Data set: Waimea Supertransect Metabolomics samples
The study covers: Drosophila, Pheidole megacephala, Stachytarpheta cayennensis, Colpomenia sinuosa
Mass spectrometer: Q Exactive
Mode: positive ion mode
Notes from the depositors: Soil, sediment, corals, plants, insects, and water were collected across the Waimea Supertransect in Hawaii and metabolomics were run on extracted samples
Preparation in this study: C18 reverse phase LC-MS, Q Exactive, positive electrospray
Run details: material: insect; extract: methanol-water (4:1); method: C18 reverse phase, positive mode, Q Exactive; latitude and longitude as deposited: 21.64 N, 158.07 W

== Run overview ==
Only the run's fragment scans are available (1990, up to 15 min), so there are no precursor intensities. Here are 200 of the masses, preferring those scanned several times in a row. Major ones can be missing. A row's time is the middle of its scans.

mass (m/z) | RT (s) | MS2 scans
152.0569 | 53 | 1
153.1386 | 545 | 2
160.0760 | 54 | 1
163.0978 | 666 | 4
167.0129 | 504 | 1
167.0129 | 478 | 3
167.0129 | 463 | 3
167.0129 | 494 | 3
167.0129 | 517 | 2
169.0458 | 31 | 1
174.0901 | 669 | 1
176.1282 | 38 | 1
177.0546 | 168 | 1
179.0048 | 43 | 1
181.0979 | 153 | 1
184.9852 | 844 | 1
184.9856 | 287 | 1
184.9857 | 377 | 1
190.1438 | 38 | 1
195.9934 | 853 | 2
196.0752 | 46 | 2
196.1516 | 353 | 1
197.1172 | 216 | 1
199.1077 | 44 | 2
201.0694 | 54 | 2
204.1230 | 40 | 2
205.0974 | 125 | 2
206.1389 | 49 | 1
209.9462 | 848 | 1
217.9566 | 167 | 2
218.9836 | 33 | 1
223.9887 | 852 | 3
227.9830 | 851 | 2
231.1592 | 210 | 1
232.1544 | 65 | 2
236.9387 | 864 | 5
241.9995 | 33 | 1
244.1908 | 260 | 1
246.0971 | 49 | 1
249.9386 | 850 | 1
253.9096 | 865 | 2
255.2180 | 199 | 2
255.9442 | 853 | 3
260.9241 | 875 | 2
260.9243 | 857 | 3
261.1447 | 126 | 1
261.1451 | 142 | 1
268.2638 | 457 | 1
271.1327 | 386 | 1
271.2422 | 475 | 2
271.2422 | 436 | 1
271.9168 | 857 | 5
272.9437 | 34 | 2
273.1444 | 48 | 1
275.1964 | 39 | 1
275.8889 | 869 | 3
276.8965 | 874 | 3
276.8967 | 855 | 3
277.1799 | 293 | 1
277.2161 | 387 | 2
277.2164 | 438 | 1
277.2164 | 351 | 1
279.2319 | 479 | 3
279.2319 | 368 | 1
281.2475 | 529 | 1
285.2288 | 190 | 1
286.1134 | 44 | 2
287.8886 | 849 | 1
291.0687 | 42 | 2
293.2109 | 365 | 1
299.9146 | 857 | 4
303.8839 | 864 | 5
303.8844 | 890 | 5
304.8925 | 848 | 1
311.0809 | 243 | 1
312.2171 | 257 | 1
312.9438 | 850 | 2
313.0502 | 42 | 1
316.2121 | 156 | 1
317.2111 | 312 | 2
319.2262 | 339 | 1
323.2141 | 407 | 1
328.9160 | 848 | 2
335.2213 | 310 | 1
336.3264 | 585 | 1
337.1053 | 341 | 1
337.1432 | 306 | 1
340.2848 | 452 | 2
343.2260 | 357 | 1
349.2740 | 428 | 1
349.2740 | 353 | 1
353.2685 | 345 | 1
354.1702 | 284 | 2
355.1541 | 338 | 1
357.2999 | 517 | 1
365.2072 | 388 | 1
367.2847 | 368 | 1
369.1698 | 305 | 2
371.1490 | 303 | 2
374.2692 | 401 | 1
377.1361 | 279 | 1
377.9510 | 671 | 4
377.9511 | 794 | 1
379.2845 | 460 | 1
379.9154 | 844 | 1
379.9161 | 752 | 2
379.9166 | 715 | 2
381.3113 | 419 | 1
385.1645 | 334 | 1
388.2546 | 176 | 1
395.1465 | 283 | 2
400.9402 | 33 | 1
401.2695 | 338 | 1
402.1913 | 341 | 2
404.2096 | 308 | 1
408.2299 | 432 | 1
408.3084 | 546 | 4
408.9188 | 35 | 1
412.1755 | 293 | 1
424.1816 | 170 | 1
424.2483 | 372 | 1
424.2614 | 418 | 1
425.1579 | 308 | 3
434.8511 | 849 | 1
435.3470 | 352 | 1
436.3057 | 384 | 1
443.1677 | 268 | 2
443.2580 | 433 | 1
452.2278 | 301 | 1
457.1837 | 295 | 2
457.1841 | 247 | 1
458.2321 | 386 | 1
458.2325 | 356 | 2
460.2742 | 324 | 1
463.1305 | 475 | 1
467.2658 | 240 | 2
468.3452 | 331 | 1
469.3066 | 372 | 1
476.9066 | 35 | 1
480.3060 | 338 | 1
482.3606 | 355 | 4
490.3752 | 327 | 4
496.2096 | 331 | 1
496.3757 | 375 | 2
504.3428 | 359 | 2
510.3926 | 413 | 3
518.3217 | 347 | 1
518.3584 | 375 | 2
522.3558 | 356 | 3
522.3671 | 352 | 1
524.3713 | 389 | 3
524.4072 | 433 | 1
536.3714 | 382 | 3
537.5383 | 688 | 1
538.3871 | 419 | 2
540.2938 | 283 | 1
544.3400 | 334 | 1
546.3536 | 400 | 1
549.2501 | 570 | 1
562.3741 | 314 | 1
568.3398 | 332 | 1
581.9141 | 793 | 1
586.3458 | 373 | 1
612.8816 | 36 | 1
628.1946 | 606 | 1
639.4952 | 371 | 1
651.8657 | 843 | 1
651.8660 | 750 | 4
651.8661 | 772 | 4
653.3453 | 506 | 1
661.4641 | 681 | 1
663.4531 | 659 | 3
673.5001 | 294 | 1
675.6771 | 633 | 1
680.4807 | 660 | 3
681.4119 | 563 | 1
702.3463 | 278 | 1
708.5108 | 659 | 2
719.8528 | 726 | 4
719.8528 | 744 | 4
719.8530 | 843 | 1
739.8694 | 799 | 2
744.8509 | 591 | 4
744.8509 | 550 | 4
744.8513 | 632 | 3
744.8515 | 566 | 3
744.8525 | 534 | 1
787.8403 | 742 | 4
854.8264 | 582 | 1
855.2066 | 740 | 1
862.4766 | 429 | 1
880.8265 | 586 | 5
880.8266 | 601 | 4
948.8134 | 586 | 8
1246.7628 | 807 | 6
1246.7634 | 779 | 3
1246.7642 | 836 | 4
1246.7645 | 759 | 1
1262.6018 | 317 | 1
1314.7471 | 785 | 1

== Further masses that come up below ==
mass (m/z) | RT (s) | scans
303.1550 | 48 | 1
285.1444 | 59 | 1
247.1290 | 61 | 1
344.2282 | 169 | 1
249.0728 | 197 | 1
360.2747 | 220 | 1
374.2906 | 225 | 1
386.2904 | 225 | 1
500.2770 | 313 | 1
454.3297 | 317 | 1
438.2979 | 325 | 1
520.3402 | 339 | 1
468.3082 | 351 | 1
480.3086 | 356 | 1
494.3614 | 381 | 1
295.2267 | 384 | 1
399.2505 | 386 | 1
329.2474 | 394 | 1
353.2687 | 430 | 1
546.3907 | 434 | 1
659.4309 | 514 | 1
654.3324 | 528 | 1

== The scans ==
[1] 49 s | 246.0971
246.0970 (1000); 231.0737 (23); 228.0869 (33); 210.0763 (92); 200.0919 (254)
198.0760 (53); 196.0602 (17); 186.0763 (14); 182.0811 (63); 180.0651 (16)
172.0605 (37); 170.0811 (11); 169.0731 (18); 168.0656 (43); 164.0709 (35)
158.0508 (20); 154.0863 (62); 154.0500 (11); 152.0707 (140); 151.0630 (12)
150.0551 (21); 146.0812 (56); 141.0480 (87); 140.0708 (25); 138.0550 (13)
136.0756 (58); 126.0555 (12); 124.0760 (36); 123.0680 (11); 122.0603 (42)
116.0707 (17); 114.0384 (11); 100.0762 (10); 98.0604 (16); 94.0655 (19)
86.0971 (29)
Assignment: [M+H]+ of C10H15NO6; best candidate, uncertain: Mycosporine glycine, COC1=C(NCC(=O)O)CC(O)(CO)CC1=O. Likely class: Carboxylic acids and derivatives.
Peak formulas, by exact mass: 86.0971: C5H12N+; 94.0655: C6H8N+; 98.0604: C5H8NO+; 100.0762: C5H10NO+; 116.0707: C5H10NO2+; 122.0603: C7H8NO+; 124.0760: C7H10NO+; 126.0555: C6H8NO2+; 136.0756: C8H10NO+; 138.0550: C7H8NO2+; 140.0708: C7H10NO2+; 146.0812: C6H12NO3+; 150.0551: C8H8NO2+; 152.0707: C8H10NO2+ loss of C2H6O4; 154.0500: C7H8NO3+ loss of C3H8O3; 154.0863: C8H12NO2+ loss of C2H4O4; 164.0709: C9H10NO2+; 168.0656: C8H10NO3+ loss of C2H6O3; 170.0811: C8H12NO3+ loss of C2H4O3; 172.0605: C7H10NO4+ loss of C3H6O2; 180.0651: C9H10NO3+; 182.0811: C9H12NO3+ loss of CH2O2 + H2O; 186.0763: C8H12NO4+ loss of C2H4O2; 196.0602: C9H10NO4+; 198.0760: C9H12NO4+ loss of CH4O2; 200.0919: C9H14NO4+ loss of CH2O2; 210.0763: C10H12NO4+ loss of 2 H2O; 228.0869: C10H14NO5+ loss of H2O; 246.0970: C10H16NO6+ precursor
Ranked candidates for C10H15NO6 [M+H]+: Mycosporine glycine, COC1=C(NCC(=O)O)CC(O)(CO)CC1=O: 53%; other: 47%

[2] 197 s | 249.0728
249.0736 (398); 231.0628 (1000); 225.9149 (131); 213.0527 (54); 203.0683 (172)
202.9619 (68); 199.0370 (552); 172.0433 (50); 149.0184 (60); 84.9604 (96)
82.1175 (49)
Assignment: [M+Na]+ of C11H14O5; best candidate, uncertain: Genipin, COC(=O)C1=COC(O)C2C(CO)=CCC12. Likely class: Prenol lipids.
Peak formulas, by exact mass: 203.0683: C10H12NaO3+ loss of CH2O2; 231.0628: C11H12NaO4+ loss of H2O; 249.0736: C11H14NaO5+ precursor
Ranked candidates for C11H14O5 [M+Na]+: Genipin, COC(=O)C1=COC(O)C2C(CO)=CCC12: 57%; COC(=O)C1=C2CCC(C)=C2C(O)OC1O: 7%; other: 36%

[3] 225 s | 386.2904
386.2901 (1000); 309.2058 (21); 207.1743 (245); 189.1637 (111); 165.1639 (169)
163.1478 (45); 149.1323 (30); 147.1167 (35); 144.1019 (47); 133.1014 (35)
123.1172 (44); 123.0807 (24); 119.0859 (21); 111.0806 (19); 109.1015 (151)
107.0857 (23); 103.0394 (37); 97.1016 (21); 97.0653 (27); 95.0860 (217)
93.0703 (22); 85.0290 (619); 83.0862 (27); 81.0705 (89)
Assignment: Level 3: CAR 14:1;O | C21H39NO5 | [M+H]+. The places of the oxygens and of any double bond are not determined.
Peak formulas, by exact mass: 81.0705: C6H9+; 83.0862: C6H11+; 85.0290: C4H5O2+; 95.0860: C7H11+; 97.0653: C6H9O+; 103.0394: C4H7O3+; 109.1015: C8H13+; 123.1172: C9H15+; 133.1014: C10H13+; 144.1019: C7H14NO2+; 147.1167: C11H15+; 149.1323: C11H17+; 163.1478: C12H19+; 165.1639: C12H21+; 189.1637: C14H21+; 207.1743: C14H23O+; 386.2901: C21H40NO5+ precursor

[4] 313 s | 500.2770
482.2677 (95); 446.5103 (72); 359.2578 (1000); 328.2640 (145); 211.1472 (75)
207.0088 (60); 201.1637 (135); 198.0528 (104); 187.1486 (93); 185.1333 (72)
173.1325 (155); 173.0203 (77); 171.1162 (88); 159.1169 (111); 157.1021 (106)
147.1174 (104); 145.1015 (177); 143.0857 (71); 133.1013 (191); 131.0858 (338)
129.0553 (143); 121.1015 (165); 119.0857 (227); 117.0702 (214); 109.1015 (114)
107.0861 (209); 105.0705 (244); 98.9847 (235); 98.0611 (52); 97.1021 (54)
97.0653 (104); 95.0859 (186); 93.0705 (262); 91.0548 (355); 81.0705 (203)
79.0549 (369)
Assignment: Lipid: LPE 20:5 (C25H42NO7P, [M+H]+).
Peak formulas, by exact mass: 79.0549: C6H7+; 81.0705: C6H9+; 91.0548: C7H7+; 93.0705: C7H9+; 95.0859: C7H11+; 97.0653: C6H9O+; 97.1021: C7H13+; 98.0611: C5H8NO+; 98.9847: H4O4P+; 105.0705: C8H9+; 107.0861: C8H11+; 109.1015: C8H13+; 117.0702: C9H9+; 119.0857: C9H11+; 121.1015: C9H13+; 129.0553: C6H9O3+; 131.0858: C10H11+; 133.1013: C10H13+; 143.0857: C11H11+; 145.1015: C11H13+; 147.1174: C11H15+; 157.1021: C12H13+; 159.1169: C12H15+; 173.1325: C13H17+; 185.1333: C14H17+; 187.1486: C14H19+; 198.0528: C5H13NO5P+; 201.1637: C15H21+; 211.1472: C9H24O3P+; 328.2640: C22H34NO+; 359.2578: C23H35O3+; 482.2677: C25H41NO6P+ loss of H2O

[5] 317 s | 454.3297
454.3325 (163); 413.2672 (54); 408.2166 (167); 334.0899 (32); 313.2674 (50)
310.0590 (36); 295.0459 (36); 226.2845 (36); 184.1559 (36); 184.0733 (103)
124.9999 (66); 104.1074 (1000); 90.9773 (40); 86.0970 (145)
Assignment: Likely the lipid LPC O-14:0 (C22H48NO6P, [M+H]+).
Peak formulas, by exact mass: 86.0970: C5H12N+; 104.1074: C5H14NO+; 124.9999: C2H6O4P+; 184.0733: C5H15NO4P+; 454.3325: C22H49NO6P+ precursor

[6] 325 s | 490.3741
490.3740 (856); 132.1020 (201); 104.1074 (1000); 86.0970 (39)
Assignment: [M+H]+ of C26H51NO7; probably LDGCC 16:0, CCCCCCCCCCCCCCCC(=O)OCC(O)COC(OCC[N+](C)(C)C)C(=O)[O-] or a near isomer.
Peak formulas, by exact mass: 104.1074: C5H14NO+; 132.1020: C6H14NO2+; 490.3740: C26H52NO7+ precursor

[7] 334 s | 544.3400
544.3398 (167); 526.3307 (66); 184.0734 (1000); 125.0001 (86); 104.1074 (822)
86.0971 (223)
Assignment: Level 3: LPC 20:4 | C28H50NO7P | [M+H]+. Double-bond position and branching are not determined.
Peak formulas, by exact mass: 86.0971: C5H12N+; 104.1074: C5H14NO+; 125.0001: C2H6O4P+; 184.0734: C5H15NO4P+; 526.3307: C28H49NO6P+ loss of H2O; 544.3398: C28H51NO7P+ precursor

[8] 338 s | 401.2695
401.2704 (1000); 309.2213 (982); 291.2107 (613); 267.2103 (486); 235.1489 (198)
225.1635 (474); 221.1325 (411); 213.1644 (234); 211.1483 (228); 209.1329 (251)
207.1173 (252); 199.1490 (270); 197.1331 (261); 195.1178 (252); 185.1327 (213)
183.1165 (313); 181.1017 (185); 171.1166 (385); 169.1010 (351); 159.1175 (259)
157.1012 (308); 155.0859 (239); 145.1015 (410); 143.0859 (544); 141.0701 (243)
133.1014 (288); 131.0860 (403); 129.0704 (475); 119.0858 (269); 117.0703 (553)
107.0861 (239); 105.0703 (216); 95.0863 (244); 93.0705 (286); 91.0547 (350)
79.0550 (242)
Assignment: A weak lead: MG 22:6;O, C25H38O5, [M+H-H2O]+.
Peak formulas, by exact mass: 79.0550: C6H7+; 91.0547: C7H7+; 93.0705: C7H9+; 95.0863: C7H11+; 105.0703: C8H9+; 107.0861: C8H11+; 117.0703: C9H9+; 119.0858: C9H11+; 129.0704: C10H9+; 131.0860: C10H11+; 133.1014: C10H13+; 141.0701: C11H9+; 143.0859: C11H11+; 145.1015: C11H13+; 155.0859: C12H11+; 157.1012: C12H13+; 159.1175: C12H15+; 169.1010: C13H13+; 171.1166: C13H15+; 181.1017: C14H13+; 183.1165: C14H15+; 185.1327: C14H17+; 195.1178: C15H15+; 197.1331: C15H17+; 199.1490: C15H19+; 207.1173: C16H15+; 209.1329: C16H17+; 211.1483: C16H19+; 213.1644: C16H21+; 225.1635: C17H21+; 291.2107: C22H27+; 309.2213: C22H29O+ loss of C3H8O3; 401.2704: C25H37O4+ precursor

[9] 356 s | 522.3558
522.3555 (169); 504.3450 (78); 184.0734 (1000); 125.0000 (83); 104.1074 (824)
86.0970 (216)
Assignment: [M+H]+ of LPC 18:1, C26H52NO7P (rule-based lipid annotation). Double-bond position and branching are not determined.
Peak formulas, by exact mass: 86.0970: C5H12N+; 104.1074: C5H14NO+; 125.0000: C2H6O4P+; 184.0734: C5H15NO4P+; 504.3450: C26H51NO6P+ loss of H2O; 522.3555: C26H53NO7P+ precursor

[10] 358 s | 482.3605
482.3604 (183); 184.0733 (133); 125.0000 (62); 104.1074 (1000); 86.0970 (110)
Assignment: Likely the lipid LPC O-16:0 (C24H52NO6P, [M+H]+).
Peak formulas, by exact mass: 86.0970: C5H12N+; 104.1074: C5H14NO+; 125.0000: C2H6O4P+; 184.0733: C5H15NO4P+; 482.3604: C24H53NO6P+ precursor

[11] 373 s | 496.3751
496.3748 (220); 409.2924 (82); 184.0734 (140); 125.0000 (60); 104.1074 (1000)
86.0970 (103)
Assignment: Likely the lipid LPC O-17:0 (C25H54NO6P, [M+H]+).
Peak formulas, by exact mass: 86.0970: C5H12N+; 104.1074: C5H14NO+; 125.0000: C2H6O4P+; 184.0734: C5H15NO4P+; 496.3748: C25H55NO6P+ precursor

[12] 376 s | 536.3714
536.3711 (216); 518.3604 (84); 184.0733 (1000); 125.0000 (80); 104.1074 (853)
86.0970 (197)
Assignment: lysophosphatidylcholine; LPC 19:1; C27H54NO7P; [M+H]+.
Peak formulas, by exact mass: 86.0970: C5H12N+; 104.1074: C5H14NO+; 125.0000: C2H6O4P+; 184.0733: C5H15NO4P+; 518.3604: C27H53NO6P+ loss of H2O; 536.3711: C27H55NO7P+ precursor

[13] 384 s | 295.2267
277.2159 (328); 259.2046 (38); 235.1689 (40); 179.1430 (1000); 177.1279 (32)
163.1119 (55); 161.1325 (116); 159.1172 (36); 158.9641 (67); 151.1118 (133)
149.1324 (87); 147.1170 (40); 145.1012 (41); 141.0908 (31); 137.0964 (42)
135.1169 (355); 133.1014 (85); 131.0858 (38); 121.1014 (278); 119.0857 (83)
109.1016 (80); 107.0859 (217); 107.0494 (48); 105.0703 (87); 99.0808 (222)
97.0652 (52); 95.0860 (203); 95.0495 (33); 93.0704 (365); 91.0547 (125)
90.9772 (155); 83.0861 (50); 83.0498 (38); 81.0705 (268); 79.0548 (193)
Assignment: Lipid FA 18:3;O (C18H30O3, [M+H]+), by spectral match. Belongs to fatty acid.
Peak formulas, by exact mass: 79.0548: C6H7+; 81.0705: C6H9+; 83.0861: C6H11+; 91.0547: C7H7+; 93.0704: C7H9+; 95.0860: C7H11+; 97.0652: C6H9O+; 99.0808: C6H11O+; 105.0703: C8H9+; 107.0859: C8H11+; 109.1016: C8H13+; 119.0857: C9H11+; 121.1014: C9H13+; 131.0858: C10H11+; 133.1014: C10H13+; 135.1169: C10H15+; 137.0964: C9H13O+; 141.0908: C8H13O2+; 145.1012: C11H13+; 147.1170: C11H15+; 149.1324: C11H17+; 151.1118: C10H15O+; 159.1172: C12H15+; 161.1325: C12H17+; 163.1119: C11H15O+; 177.1279: C12H17O+; 179.1430: C12H19O+; 235.1689: C15H23O2+ loss of C3H8O; 277.2159: C18H29O2+ loss of H2O

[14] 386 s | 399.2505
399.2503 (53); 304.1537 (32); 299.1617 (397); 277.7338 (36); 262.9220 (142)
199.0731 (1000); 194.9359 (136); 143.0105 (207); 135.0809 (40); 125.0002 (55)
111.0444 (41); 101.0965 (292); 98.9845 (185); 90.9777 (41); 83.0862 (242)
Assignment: [M+H]+ of C18H39O7P. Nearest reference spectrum Tri(butoxyethyl)phosphate, CCCCOCCOP(=O)(OCCOCCCC)OCCOCCCC; the fit is partial, so an isomer is as likely. (Organic phosphoric acids and derivatives).
Peak formulas, by exact mass: 83.0862: C6H11+; 98.9845: H4O4P+; 101.0965: C6H13O+; 125.0002: C2H6O4P+; 143.0105: C2H8O5P+; 199.0731: C6H16O5P+; 299.1617: C12H28O6P+; 399.2503: C18H40O7P+ precursor

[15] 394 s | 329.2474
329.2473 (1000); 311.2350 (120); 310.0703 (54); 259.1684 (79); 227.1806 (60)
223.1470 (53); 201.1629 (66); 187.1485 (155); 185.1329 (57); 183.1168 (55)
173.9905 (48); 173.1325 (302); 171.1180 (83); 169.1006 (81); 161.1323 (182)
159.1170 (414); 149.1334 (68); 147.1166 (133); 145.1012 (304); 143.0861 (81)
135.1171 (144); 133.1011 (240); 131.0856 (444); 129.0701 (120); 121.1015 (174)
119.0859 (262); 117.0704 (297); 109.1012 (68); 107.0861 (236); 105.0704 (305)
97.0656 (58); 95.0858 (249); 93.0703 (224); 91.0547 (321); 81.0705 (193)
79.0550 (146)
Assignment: C22H32O2, seen as [M+H]+: FA 22:6. Compound class: fatty acid.
Peak formulas, by exact mass: 79.0550: C6H7+; 81.0705: C6H9+; 91.0547: C7H7+; 93.0703: C7H9+; 95.0858: C7H11+; 105.0704: C8H9+; 107.0861: C8H11+; 109.1012: C8H13+; 117.0704: C9H9+; 119.0859: C9H11+; 121.1015: C9H13+; 129.0701: C10H9+; 131.0856: C10H11+; 133.1011: C10H13+; 135.1171: C10H15+; 143.0861: C11H11+; 145.1012: C11H13+; 147.1166: C11H15+; 149.1334: C11H17+; 159.1170: C12H15+; 161.1323: C12H17+; 169.1006: C13H13+; 171.1180: C13H15+; 173.1325: C13H17+; 183.1168: C14H15+; 185.1329: C14H17+; 187.1485: C14H19+; 329.2473: C22H33O2+ precursor

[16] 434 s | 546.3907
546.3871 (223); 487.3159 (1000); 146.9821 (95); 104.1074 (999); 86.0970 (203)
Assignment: Tentatively Edelfosine, CCCCCCCCCCCCCCCCCCOCC(COP(=O)([O-])OCC[N+](C)(C)C)OC or a related isomer (C27H58NO6P, [M+Na]+). Likely class: Glycerophospholipids.
Peak formulas, by exact mass: 86.0970: C5H12N+; 104.1074: C5H14NO+; 146.9821: C2H5NaO4P+; 487.3159: C24H49NaO6P+ loss of C3H9N; 546.3871: C27H58NNaO6P+ precursor

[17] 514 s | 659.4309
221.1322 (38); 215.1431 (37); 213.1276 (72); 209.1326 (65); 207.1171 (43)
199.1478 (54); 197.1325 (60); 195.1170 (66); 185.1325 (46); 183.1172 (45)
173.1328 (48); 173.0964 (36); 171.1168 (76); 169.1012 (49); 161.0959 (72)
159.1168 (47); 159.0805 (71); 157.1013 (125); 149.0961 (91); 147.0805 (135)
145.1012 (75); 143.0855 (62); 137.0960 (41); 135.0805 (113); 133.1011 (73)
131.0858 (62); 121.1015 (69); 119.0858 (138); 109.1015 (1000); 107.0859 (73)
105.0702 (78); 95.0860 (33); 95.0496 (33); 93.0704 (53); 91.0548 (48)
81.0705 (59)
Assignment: Level 2: Fucoxanthin | C42H58O6 | [M+H]+ | CC(=O)OC1CC(C)(C)C(=C=CC(C)=CC=CC(C)=CC=CC=C(C)C=CC=C(C)C(=O)CC23OC2(C)CC(O)CC3(C)C)C(C)(O)C1. Belongs to Lipids and lipid-like molecules / Prenol lipids.
Peak formulas, by exact mass: 81.0705: C6H9+; 91.0548: C7H7+; 93.0704: C7H9+; 95.0496: C6H7O+; 95.0860: C7H11+; 105.0702: C8H9+; 107.0859: C8H11+; 109.1015: C8H13+; 119.0858: C9H11+; 121.1015: C9H13+; 131.0858: C10H11+; 133.1011: C10H13+; 135.0805: C9H11O+; 137.0960: C9H13O+; 143.0855: C11H11+; 145.1012: C11H13+; 147.0805: C10H11O+; 149.0961: C10H13O+; 157.1013: C12H13+; 159.0805: C11H11O+; 159.1168: C12H15+; 161.0959: C11H13O+; 169.1012: C13H13+; 171.1168: C13H15+; 173.0964: C12H13O+; 173.1328: C13H17+; 183.1172: C14H15+; 185.1325: C14H17+; 195.1170: C15H15+; 197.1325: C15H17+; 199.1478: C15H19+; 207.1171: C16H15+; 209.1326: C16H17+; 213.1276: C15H17O+; 215.1431: C15H19O+; 221.1322: C17H17+

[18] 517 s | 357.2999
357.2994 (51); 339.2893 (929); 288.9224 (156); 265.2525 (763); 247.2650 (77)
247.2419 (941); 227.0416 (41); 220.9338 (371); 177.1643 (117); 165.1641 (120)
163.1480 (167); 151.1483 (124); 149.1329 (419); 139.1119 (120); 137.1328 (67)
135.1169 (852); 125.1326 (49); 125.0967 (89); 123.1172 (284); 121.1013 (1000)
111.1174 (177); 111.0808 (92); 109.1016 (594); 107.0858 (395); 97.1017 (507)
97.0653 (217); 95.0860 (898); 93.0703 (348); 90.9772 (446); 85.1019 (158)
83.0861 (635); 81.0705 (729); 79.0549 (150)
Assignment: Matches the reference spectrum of MG 18:1: C21H40O4, ion [M+H]+. The chain is known only by its carbons and double bonds. (monoacylglycerol).
Peak formulas, by exact mass: 81.0705: C6H9+; 83.0861: C6H11+; 85.1019: C6H13+; 93.0703: C7H9+; 95.0860: C7H11+; 97.0653: C6H9O+; 97.1017: C7H13+; 107.0858: C8H11+; 109.1016: C8H13+; 111.0808: C7H11O+; 111.1174: C8H15+; 121.1013: C9H13+; 123.1172: C9H15+; 125.0967: C8H13O+; 135.1169: C10H15+; 137.1328: C10H17+; 139.1119: C9H15O+; 149.1329: C11H17+; 151.1483: C11H19+; 163.1480: C12H19+; 165.1641: C12H21+; 177.1643: C13H21+; 247.2419: C18H31+; 265.2525: C18H33O+ loss of C3H8O3; 339.2893: C21H39O3+ loss of H2O; 357.2994: C21H41O4+ precursor

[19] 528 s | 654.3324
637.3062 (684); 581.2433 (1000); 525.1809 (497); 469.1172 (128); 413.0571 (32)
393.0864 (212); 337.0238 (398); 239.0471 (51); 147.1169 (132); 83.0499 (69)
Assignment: [M+NH4]+ of C33H50O8P2; best candidate, uncertain: CC(C)(C)c1ccc(OP2(=O)OCC3(CO2)COP(=O)(Oc2ccc(C(C)(C)C)cc2C(C)(C)C)OC3)c(C(C)(C)C)c1. Likely class: Organic phosphoric acids and derivatives.
Peak formulas, by exact mass: 83.0499: C5H7O+; 147.1169: C11H15+; 239.0471: C11H12O4P+; 337.0238: C11H15O8P2+; 393.0864: C15H23O8P2+; 469.1172: C21H27O8P2+; 525.1809: C25H35O8P2+; 581.2433: C29H43O8P2+ loss of C4H11N; 637.3062: C33H51O8P2+ loss of NH3
Ranked candidates for C33H50O8P2 [M+NH4]+: CC(C)(C)c1ccc(OP2(=O)OCC3(CO2)COP(=O)(Oc2ccc(C(C)(C)C)cc2C(C)(C)C)OC3)c(C(C)(C)C)c1: 66%; other: 34%

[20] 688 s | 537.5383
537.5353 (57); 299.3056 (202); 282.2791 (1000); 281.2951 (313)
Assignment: [M+H]+ of C34H68N2O2; probably N-[2-(hexadecanoylamino)ethyl]hexadecanamide, CCCCCCCCCCCCCCCC(=O)NCCNC(=O)CCCCCCCCCCCCCCC or a near isomer. Likely class: Fatty Acyls.
Peak formulas, by exact mass: 281.2951: C18H37N2+; 282.2791: C18H36NO+; 299.3056: C18H39N2O+; 537.5353: C34H69N2O2+ precursor

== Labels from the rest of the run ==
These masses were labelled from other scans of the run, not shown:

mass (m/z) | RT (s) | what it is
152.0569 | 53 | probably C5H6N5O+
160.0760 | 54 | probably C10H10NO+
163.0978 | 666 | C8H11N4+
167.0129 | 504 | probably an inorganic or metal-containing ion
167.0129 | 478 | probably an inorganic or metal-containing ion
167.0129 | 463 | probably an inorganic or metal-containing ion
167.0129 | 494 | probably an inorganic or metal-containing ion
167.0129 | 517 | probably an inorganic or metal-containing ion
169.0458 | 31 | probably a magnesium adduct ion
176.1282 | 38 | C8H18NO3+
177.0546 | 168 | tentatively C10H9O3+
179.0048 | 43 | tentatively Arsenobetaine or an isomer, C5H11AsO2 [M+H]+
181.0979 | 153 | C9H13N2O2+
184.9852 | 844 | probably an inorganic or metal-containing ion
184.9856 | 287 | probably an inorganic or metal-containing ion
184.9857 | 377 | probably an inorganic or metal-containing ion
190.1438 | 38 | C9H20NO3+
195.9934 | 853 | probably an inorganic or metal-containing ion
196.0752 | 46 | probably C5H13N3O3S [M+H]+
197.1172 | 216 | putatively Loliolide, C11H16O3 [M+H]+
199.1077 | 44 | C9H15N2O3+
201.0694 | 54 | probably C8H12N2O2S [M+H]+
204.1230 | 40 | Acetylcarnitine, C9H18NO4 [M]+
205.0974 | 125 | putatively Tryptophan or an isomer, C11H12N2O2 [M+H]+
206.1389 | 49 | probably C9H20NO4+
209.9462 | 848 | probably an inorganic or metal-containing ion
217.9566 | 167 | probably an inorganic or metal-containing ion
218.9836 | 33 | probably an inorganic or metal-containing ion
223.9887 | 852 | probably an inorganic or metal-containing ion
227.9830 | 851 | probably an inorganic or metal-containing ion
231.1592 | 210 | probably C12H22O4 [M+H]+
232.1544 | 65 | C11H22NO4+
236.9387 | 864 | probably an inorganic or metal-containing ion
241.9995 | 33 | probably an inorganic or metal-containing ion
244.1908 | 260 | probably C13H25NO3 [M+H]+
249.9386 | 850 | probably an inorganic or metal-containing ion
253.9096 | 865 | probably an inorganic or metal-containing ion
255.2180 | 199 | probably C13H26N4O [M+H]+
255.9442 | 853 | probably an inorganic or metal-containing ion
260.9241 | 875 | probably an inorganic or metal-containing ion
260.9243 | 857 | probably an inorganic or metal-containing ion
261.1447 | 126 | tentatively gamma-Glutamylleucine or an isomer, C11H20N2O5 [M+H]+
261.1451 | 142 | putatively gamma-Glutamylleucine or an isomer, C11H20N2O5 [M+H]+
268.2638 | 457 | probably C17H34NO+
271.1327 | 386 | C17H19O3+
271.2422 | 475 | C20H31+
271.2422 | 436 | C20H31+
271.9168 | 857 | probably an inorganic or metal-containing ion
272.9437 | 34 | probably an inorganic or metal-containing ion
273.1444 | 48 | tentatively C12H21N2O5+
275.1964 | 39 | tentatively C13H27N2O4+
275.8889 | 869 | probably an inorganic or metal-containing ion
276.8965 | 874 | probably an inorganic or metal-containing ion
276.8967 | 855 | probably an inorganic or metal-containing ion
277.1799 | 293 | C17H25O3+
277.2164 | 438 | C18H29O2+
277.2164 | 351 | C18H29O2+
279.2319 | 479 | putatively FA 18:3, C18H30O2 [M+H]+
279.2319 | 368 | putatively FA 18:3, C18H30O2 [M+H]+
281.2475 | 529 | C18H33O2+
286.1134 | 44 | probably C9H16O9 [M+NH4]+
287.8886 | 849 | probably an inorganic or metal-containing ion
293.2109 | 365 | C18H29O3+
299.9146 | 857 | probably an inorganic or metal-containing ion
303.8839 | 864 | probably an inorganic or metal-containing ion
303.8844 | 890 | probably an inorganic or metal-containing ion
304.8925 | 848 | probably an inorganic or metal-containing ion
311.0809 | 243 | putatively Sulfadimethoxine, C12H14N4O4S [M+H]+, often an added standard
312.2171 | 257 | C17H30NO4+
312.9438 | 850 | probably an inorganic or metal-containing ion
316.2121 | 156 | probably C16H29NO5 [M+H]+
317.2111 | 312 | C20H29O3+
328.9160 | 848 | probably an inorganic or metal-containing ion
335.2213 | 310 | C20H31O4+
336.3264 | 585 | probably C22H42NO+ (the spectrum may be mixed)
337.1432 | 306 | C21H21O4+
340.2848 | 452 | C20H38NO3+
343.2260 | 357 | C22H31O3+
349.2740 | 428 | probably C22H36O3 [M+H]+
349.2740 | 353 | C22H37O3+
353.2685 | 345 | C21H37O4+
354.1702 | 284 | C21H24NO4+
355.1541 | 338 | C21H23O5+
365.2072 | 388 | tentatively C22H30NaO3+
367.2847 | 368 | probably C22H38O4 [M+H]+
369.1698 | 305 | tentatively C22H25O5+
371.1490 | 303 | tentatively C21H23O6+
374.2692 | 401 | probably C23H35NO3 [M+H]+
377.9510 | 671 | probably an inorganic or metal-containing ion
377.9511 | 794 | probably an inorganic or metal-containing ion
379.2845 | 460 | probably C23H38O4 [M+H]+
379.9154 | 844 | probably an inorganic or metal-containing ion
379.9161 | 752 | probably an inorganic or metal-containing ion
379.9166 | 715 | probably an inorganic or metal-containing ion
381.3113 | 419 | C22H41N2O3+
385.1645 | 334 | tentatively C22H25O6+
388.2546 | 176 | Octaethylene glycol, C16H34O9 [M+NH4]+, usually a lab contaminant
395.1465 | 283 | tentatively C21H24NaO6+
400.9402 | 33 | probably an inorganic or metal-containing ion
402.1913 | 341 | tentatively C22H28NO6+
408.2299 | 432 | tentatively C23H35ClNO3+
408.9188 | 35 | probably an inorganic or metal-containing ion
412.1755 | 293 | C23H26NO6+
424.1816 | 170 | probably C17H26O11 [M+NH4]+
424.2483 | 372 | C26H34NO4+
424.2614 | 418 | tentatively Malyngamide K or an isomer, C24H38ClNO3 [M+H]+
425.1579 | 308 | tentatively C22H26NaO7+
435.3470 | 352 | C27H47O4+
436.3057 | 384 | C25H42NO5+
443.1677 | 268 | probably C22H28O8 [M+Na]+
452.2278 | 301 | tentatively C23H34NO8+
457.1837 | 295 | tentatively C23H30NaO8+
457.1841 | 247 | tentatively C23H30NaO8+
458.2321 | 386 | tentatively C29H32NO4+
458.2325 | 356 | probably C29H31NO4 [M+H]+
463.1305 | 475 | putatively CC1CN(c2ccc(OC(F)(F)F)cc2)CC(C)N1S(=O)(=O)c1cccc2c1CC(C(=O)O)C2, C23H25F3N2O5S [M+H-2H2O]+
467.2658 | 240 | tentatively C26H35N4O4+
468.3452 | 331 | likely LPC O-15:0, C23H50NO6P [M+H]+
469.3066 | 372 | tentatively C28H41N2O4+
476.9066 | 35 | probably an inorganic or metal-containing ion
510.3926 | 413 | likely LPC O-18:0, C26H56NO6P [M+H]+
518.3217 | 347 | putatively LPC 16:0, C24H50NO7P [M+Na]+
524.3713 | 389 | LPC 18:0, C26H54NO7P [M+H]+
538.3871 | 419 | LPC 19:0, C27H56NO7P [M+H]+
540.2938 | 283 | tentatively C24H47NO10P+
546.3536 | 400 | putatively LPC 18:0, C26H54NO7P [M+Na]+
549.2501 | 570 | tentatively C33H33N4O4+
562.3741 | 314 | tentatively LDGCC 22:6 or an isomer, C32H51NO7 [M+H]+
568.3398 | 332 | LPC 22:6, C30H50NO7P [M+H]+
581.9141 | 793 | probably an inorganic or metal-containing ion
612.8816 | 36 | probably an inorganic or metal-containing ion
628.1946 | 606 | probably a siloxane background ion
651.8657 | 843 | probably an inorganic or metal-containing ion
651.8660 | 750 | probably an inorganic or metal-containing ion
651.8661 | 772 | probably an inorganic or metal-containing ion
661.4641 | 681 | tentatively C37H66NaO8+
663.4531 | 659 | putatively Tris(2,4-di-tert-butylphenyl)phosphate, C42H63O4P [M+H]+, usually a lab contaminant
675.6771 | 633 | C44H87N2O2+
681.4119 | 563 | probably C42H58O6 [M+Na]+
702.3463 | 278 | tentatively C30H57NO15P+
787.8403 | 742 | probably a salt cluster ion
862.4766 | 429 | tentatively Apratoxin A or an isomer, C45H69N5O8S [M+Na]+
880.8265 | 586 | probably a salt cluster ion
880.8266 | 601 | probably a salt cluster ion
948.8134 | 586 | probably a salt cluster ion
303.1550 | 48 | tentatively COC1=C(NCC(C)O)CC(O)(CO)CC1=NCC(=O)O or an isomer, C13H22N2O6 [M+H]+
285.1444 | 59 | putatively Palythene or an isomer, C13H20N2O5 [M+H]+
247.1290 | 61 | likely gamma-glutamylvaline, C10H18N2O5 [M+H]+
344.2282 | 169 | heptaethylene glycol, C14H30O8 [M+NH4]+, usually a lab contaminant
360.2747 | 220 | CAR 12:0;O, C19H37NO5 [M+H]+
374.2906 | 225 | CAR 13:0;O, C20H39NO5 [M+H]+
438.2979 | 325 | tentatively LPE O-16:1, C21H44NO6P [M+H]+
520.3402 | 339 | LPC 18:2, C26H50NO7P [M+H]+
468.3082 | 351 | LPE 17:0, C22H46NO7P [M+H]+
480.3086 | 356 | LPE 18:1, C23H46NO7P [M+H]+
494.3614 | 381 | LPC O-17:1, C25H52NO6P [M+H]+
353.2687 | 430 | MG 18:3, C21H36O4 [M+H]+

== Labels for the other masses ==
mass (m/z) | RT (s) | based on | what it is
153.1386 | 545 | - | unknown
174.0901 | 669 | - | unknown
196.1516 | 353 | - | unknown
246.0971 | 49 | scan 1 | tentatively Mycosporine glycine, C10H15NO6 [M+H]+
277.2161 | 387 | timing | probably [M+H-H2O]+ of the molecule that gives 295.2267 (putatively FA 18:3;O)
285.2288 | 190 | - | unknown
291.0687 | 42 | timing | probably [M+Na]+ of the molecule that gives 286.1134 (C9H16O9)
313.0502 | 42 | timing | probably [M+2Na-H]+ of the molecule that gives 286.1134 (C9H16O9)
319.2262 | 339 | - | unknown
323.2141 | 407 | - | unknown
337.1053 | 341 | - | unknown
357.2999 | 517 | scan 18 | putatively MG 18:1, C21H40O4 [M+H]+
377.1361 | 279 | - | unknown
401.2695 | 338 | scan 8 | tentatively MG 22:6;O, C25H38O5 [M+H-H2O]+
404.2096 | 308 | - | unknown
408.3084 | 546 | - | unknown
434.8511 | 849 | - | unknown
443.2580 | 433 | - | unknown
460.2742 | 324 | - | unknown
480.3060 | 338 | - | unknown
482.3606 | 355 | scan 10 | likely LPC O-16:0, C24H52NO6P [M+H]+
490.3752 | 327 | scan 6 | likely LDGCC 16:0 or an isomer, C26H51NO7 [M+H]+
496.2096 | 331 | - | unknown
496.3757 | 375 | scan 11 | likely LPC O-17:0, C25H54NO6P [M+H]+
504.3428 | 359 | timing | probably [M+Na]+ of the molecule that gives 482.3606 (likely LPC O-16:0)
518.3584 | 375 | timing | probably [M+Na]+ of the molecule that gives 496.3757 (likely LPC O-17:0)
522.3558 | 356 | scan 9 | LPC 18:1, C26H52NO7P [M+H]+
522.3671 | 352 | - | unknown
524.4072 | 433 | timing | probably [M+H]+ of the molecule that gives 546.3907 (tentatively Edelfosine or an isomer)
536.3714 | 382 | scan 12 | LPC 19:1, C27H54NO7P [M+H]+
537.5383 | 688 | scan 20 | likely N-[2-(hexadecanoylamino)ethyl]hexadecanamide or an isomer, C34H68N2O2 [M+H]+, usually a lab contaminant
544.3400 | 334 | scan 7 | LPC 20:4, C28H50NO7P [M+H]+
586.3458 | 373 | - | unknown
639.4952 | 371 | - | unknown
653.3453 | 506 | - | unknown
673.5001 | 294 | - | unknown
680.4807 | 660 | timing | probably [M+NH4]+ of the molecule that gives 663.4531 (putatively Tris(2,4-di-tert-butylphenyl)phosphate), usually a lab contaminant
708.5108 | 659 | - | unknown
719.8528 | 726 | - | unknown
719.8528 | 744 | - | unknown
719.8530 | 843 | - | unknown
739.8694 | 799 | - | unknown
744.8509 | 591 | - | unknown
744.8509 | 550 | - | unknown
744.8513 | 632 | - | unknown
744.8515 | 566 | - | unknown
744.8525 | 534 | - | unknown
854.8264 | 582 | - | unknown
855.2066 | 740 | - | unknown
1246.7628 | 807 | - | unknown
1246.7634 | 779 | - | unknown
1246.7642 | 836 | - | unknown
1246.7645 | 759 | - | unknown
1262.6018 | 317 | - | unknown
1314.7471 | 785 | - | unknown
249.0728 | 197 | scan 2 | tentatively Genipin, C11H14O5 [M+Na]+
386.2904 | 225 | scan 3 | CAR 14:1;O, C21H39NO5 [M+H]+
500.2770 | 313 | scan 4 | LPE 20:5, C25H42NO7P [M+H]+
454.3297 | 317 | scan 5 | likely LPC O-14:0, C22H48NO6P [M+H]+
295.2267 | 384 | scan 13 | putatively FA 18:3;O, C18H30O3 [M+H]+
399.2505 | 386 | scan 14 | tentatively Tri(butoxyethyl)phosphate or an isomer, C18H39O7P [M+H]+, usually a lab contaminant
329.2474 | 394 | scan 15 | putatively FA 22:6, C22H32O2 [M+H]+
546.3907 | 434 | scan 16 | tentatively Edelfosine or an isomer, C27H58NO6P [M+Na]+
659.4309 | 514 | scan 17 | putatively Fucoxanthin, C42H58O6 [M+H]+
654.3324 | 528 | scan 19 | tentatively CC(C)(C)c1ccc(OP2(=O)OCC3(CO2)COP(=O)(Oc2ccc(C(C)(C)C)cc2C(C)(C)C)OC3)c(C(C)(C)C)c1, C33H50O8P2 [M+NH4]+, usually a lab contaminant

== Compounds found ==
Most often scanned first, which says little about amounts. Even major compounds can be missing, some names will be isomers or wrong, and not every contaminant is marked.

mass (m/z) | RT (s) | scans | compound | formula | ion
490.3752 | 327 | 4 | likely LDGCC 16:0 or an isomer | C26H51NO7 | [M+H]+
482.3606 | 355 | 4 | likely LPC O-16:0 | C24H52NO6P | [M+H]+
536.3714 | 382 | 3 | LPC 19:1 | C27H54NO7P | [M+H]+
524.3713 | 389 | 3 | LPC 18:0 | C26H54NO7P | [M+H]+
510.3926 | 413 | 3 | likely LPC O-18:0 | C26H56NO6P | [M+H]+
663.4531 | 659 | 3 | putatively Tris(2,4-di-tert-butylphenyl)phosphate, usually a lab contaminant | C42H63O4P | [M+H]+
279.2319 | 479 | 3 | putatively FA 18:3 | C18H30O2 | [M+H]+
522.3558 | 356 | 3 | LPC 18:1 | C26H52NO7P | [M+H]+
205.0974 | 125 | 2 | putatively Tryptophan or an isomer | C11H12N2O2 | [M+H]+
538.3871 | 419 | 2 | LPC 19:0 | C27H56NO7P | [M+H]+
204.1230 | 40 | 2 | Acetylcarnitine | C9H18NO4 | [M]+
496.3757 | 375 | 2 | likely LPC O-17:0 | C25H54NO6P | [M+H]+
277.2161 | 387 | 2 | putatively FA 18:3;O | C18H30O3 | probably [M+H-H2O]+
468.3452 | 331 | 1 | likely LPC O-15:0 | C23H50NO6P | [M+H]+
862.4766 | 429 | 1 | tentatively Apratoxin A or an isomer | C45H69N5O8S | [M+Na]+
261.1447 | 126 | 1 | tentatively gamma-Glutamylleucine or an isomer | C11H20N2O5 | [M+H]+
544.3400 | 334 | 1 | LPC 20:4 | C28H50NO7P | [M+H]+
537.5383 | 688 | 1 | likely N-[2-(hexadecanoylamino)ethyl]hexadecanamide or an isomer, usually a lab contaminant | C34H68N2O2 | [M+H]+
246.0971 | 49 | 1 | tentatively Mycosporine glycine | C10H15NO6 | [M+H]+
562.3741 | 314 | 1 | tentatively LDGCC 22:6 or an isomer | C32H51NO7 | [M+H]+
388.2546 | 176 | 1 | Octaethylene glycol, usually a lab contaminant | C16H34O9 | [M+NH4]+
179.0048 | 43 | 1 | tentatively Arsenobetaine or an isomer | C5H11AsO2 | [M+H]+
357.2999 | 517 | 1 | putatively MG 18:1 | C21H40O4 | [M+H]+
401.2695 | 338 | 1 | tentatively MG 22:6;O | C25H38O5 | [M+H-H2O]+
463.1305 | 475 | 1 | putatively CC1CN(c2ccc(OC(F)(F)F)cc2)CC(C)N1S(=O)(=O)c1cccc2c1CC(C(=O)O)C2 | C23H25F3N2O5S | [M+H-2H2O]+
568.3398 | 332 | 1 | LPC 22:6 | C30H50NO7P | [M+H]+
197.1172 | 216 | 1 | putatively Loliolide | C11H16O3 | [M+H]+
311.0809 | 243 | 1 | putatively Sulfadimethoxine, often an added standard | C12H14N4O4S | [M+H]+
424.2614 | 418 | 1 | tentatively Malyngamide K or an isomer | C24H38ClNO3 | [M+H]+
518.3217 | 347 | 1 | putatively LPC 16:0 | C24H50NO7P | [M+Na]+
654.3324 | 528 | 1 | tentatively CC(C)(C)c1ccc(OP2(=O)OCC3(CO2)COP(=O)(Oc2ccc(C(C)(C)C)cc2C(C)(C)C)OC3)c(C(C)(C)C)c1, usually a lab contaminant | C33H50O8P2 | [M+NH4]+
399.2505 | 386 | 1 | tentatively Tri(butoxyethyl)phosphate or an isomer, usually a lab contaminant | C18H39O7P | [M+H]+
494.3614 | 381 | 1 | LPC O-17:1 | C25H52NO6P | [M+H]+
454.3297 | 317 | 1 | likely LPC O-14:0 | C22H48NO6P | [M+H]+
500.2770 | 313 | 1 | LPE 20:5 | C25H42NO7P | [M+H]+
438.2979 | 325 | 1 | tentatively LPE O-16:1 | C21H44NO6P | [M+H]+
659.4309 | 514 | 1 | putatively Fucoxanthin | C42H58O6 | [M+H]+
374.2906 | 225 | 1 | CAR 13:0;O | C20H39NO5 | [M+H]+
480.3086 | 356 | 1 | LPE 18:1 | C23H46NO7P | [M+H]+
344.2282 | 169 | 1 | heptaethylene glycol, usually a lab contaminant | C14H30O8 | [M+NH4]+
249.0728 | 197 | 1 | tentatively Genipin | C11H14O5 | [M+Na]+
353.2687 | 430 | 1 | MG 18:3 | C21H36O4 | [M+H]+
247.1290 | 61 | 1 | likely gamma-glutamylvaline | C10H18N2O5 | [M+H]+
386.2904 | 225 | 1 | CAR 14:1;O | C21H39NO5 | [M+H]+
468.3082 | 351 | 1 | LPE 17:0 | C22H46NO7P | [M+H]+
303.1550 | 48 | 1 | tentatively COC1=C(NCC(C)O)CC(O)(CO)CC1=NCC(=O)O or an isomer | C13H22N2O6 | [M+H]+
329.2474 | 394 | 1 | putatively FA 22:6 | C22H32O2 | [M+H]+
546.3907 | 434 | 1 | tentatively Edelfosine or an isomer | C27H58NO6P | [M+Na]+
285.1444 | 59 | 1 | putatively Palythene or an isomer | C13H20N2O5 | [M+H]+
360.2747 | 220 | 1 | CAR 12:0;O | C19H37NO5 | [M+H]+
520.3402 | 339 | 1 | LPC 18:2 | C26H50NO7P | [M+H]+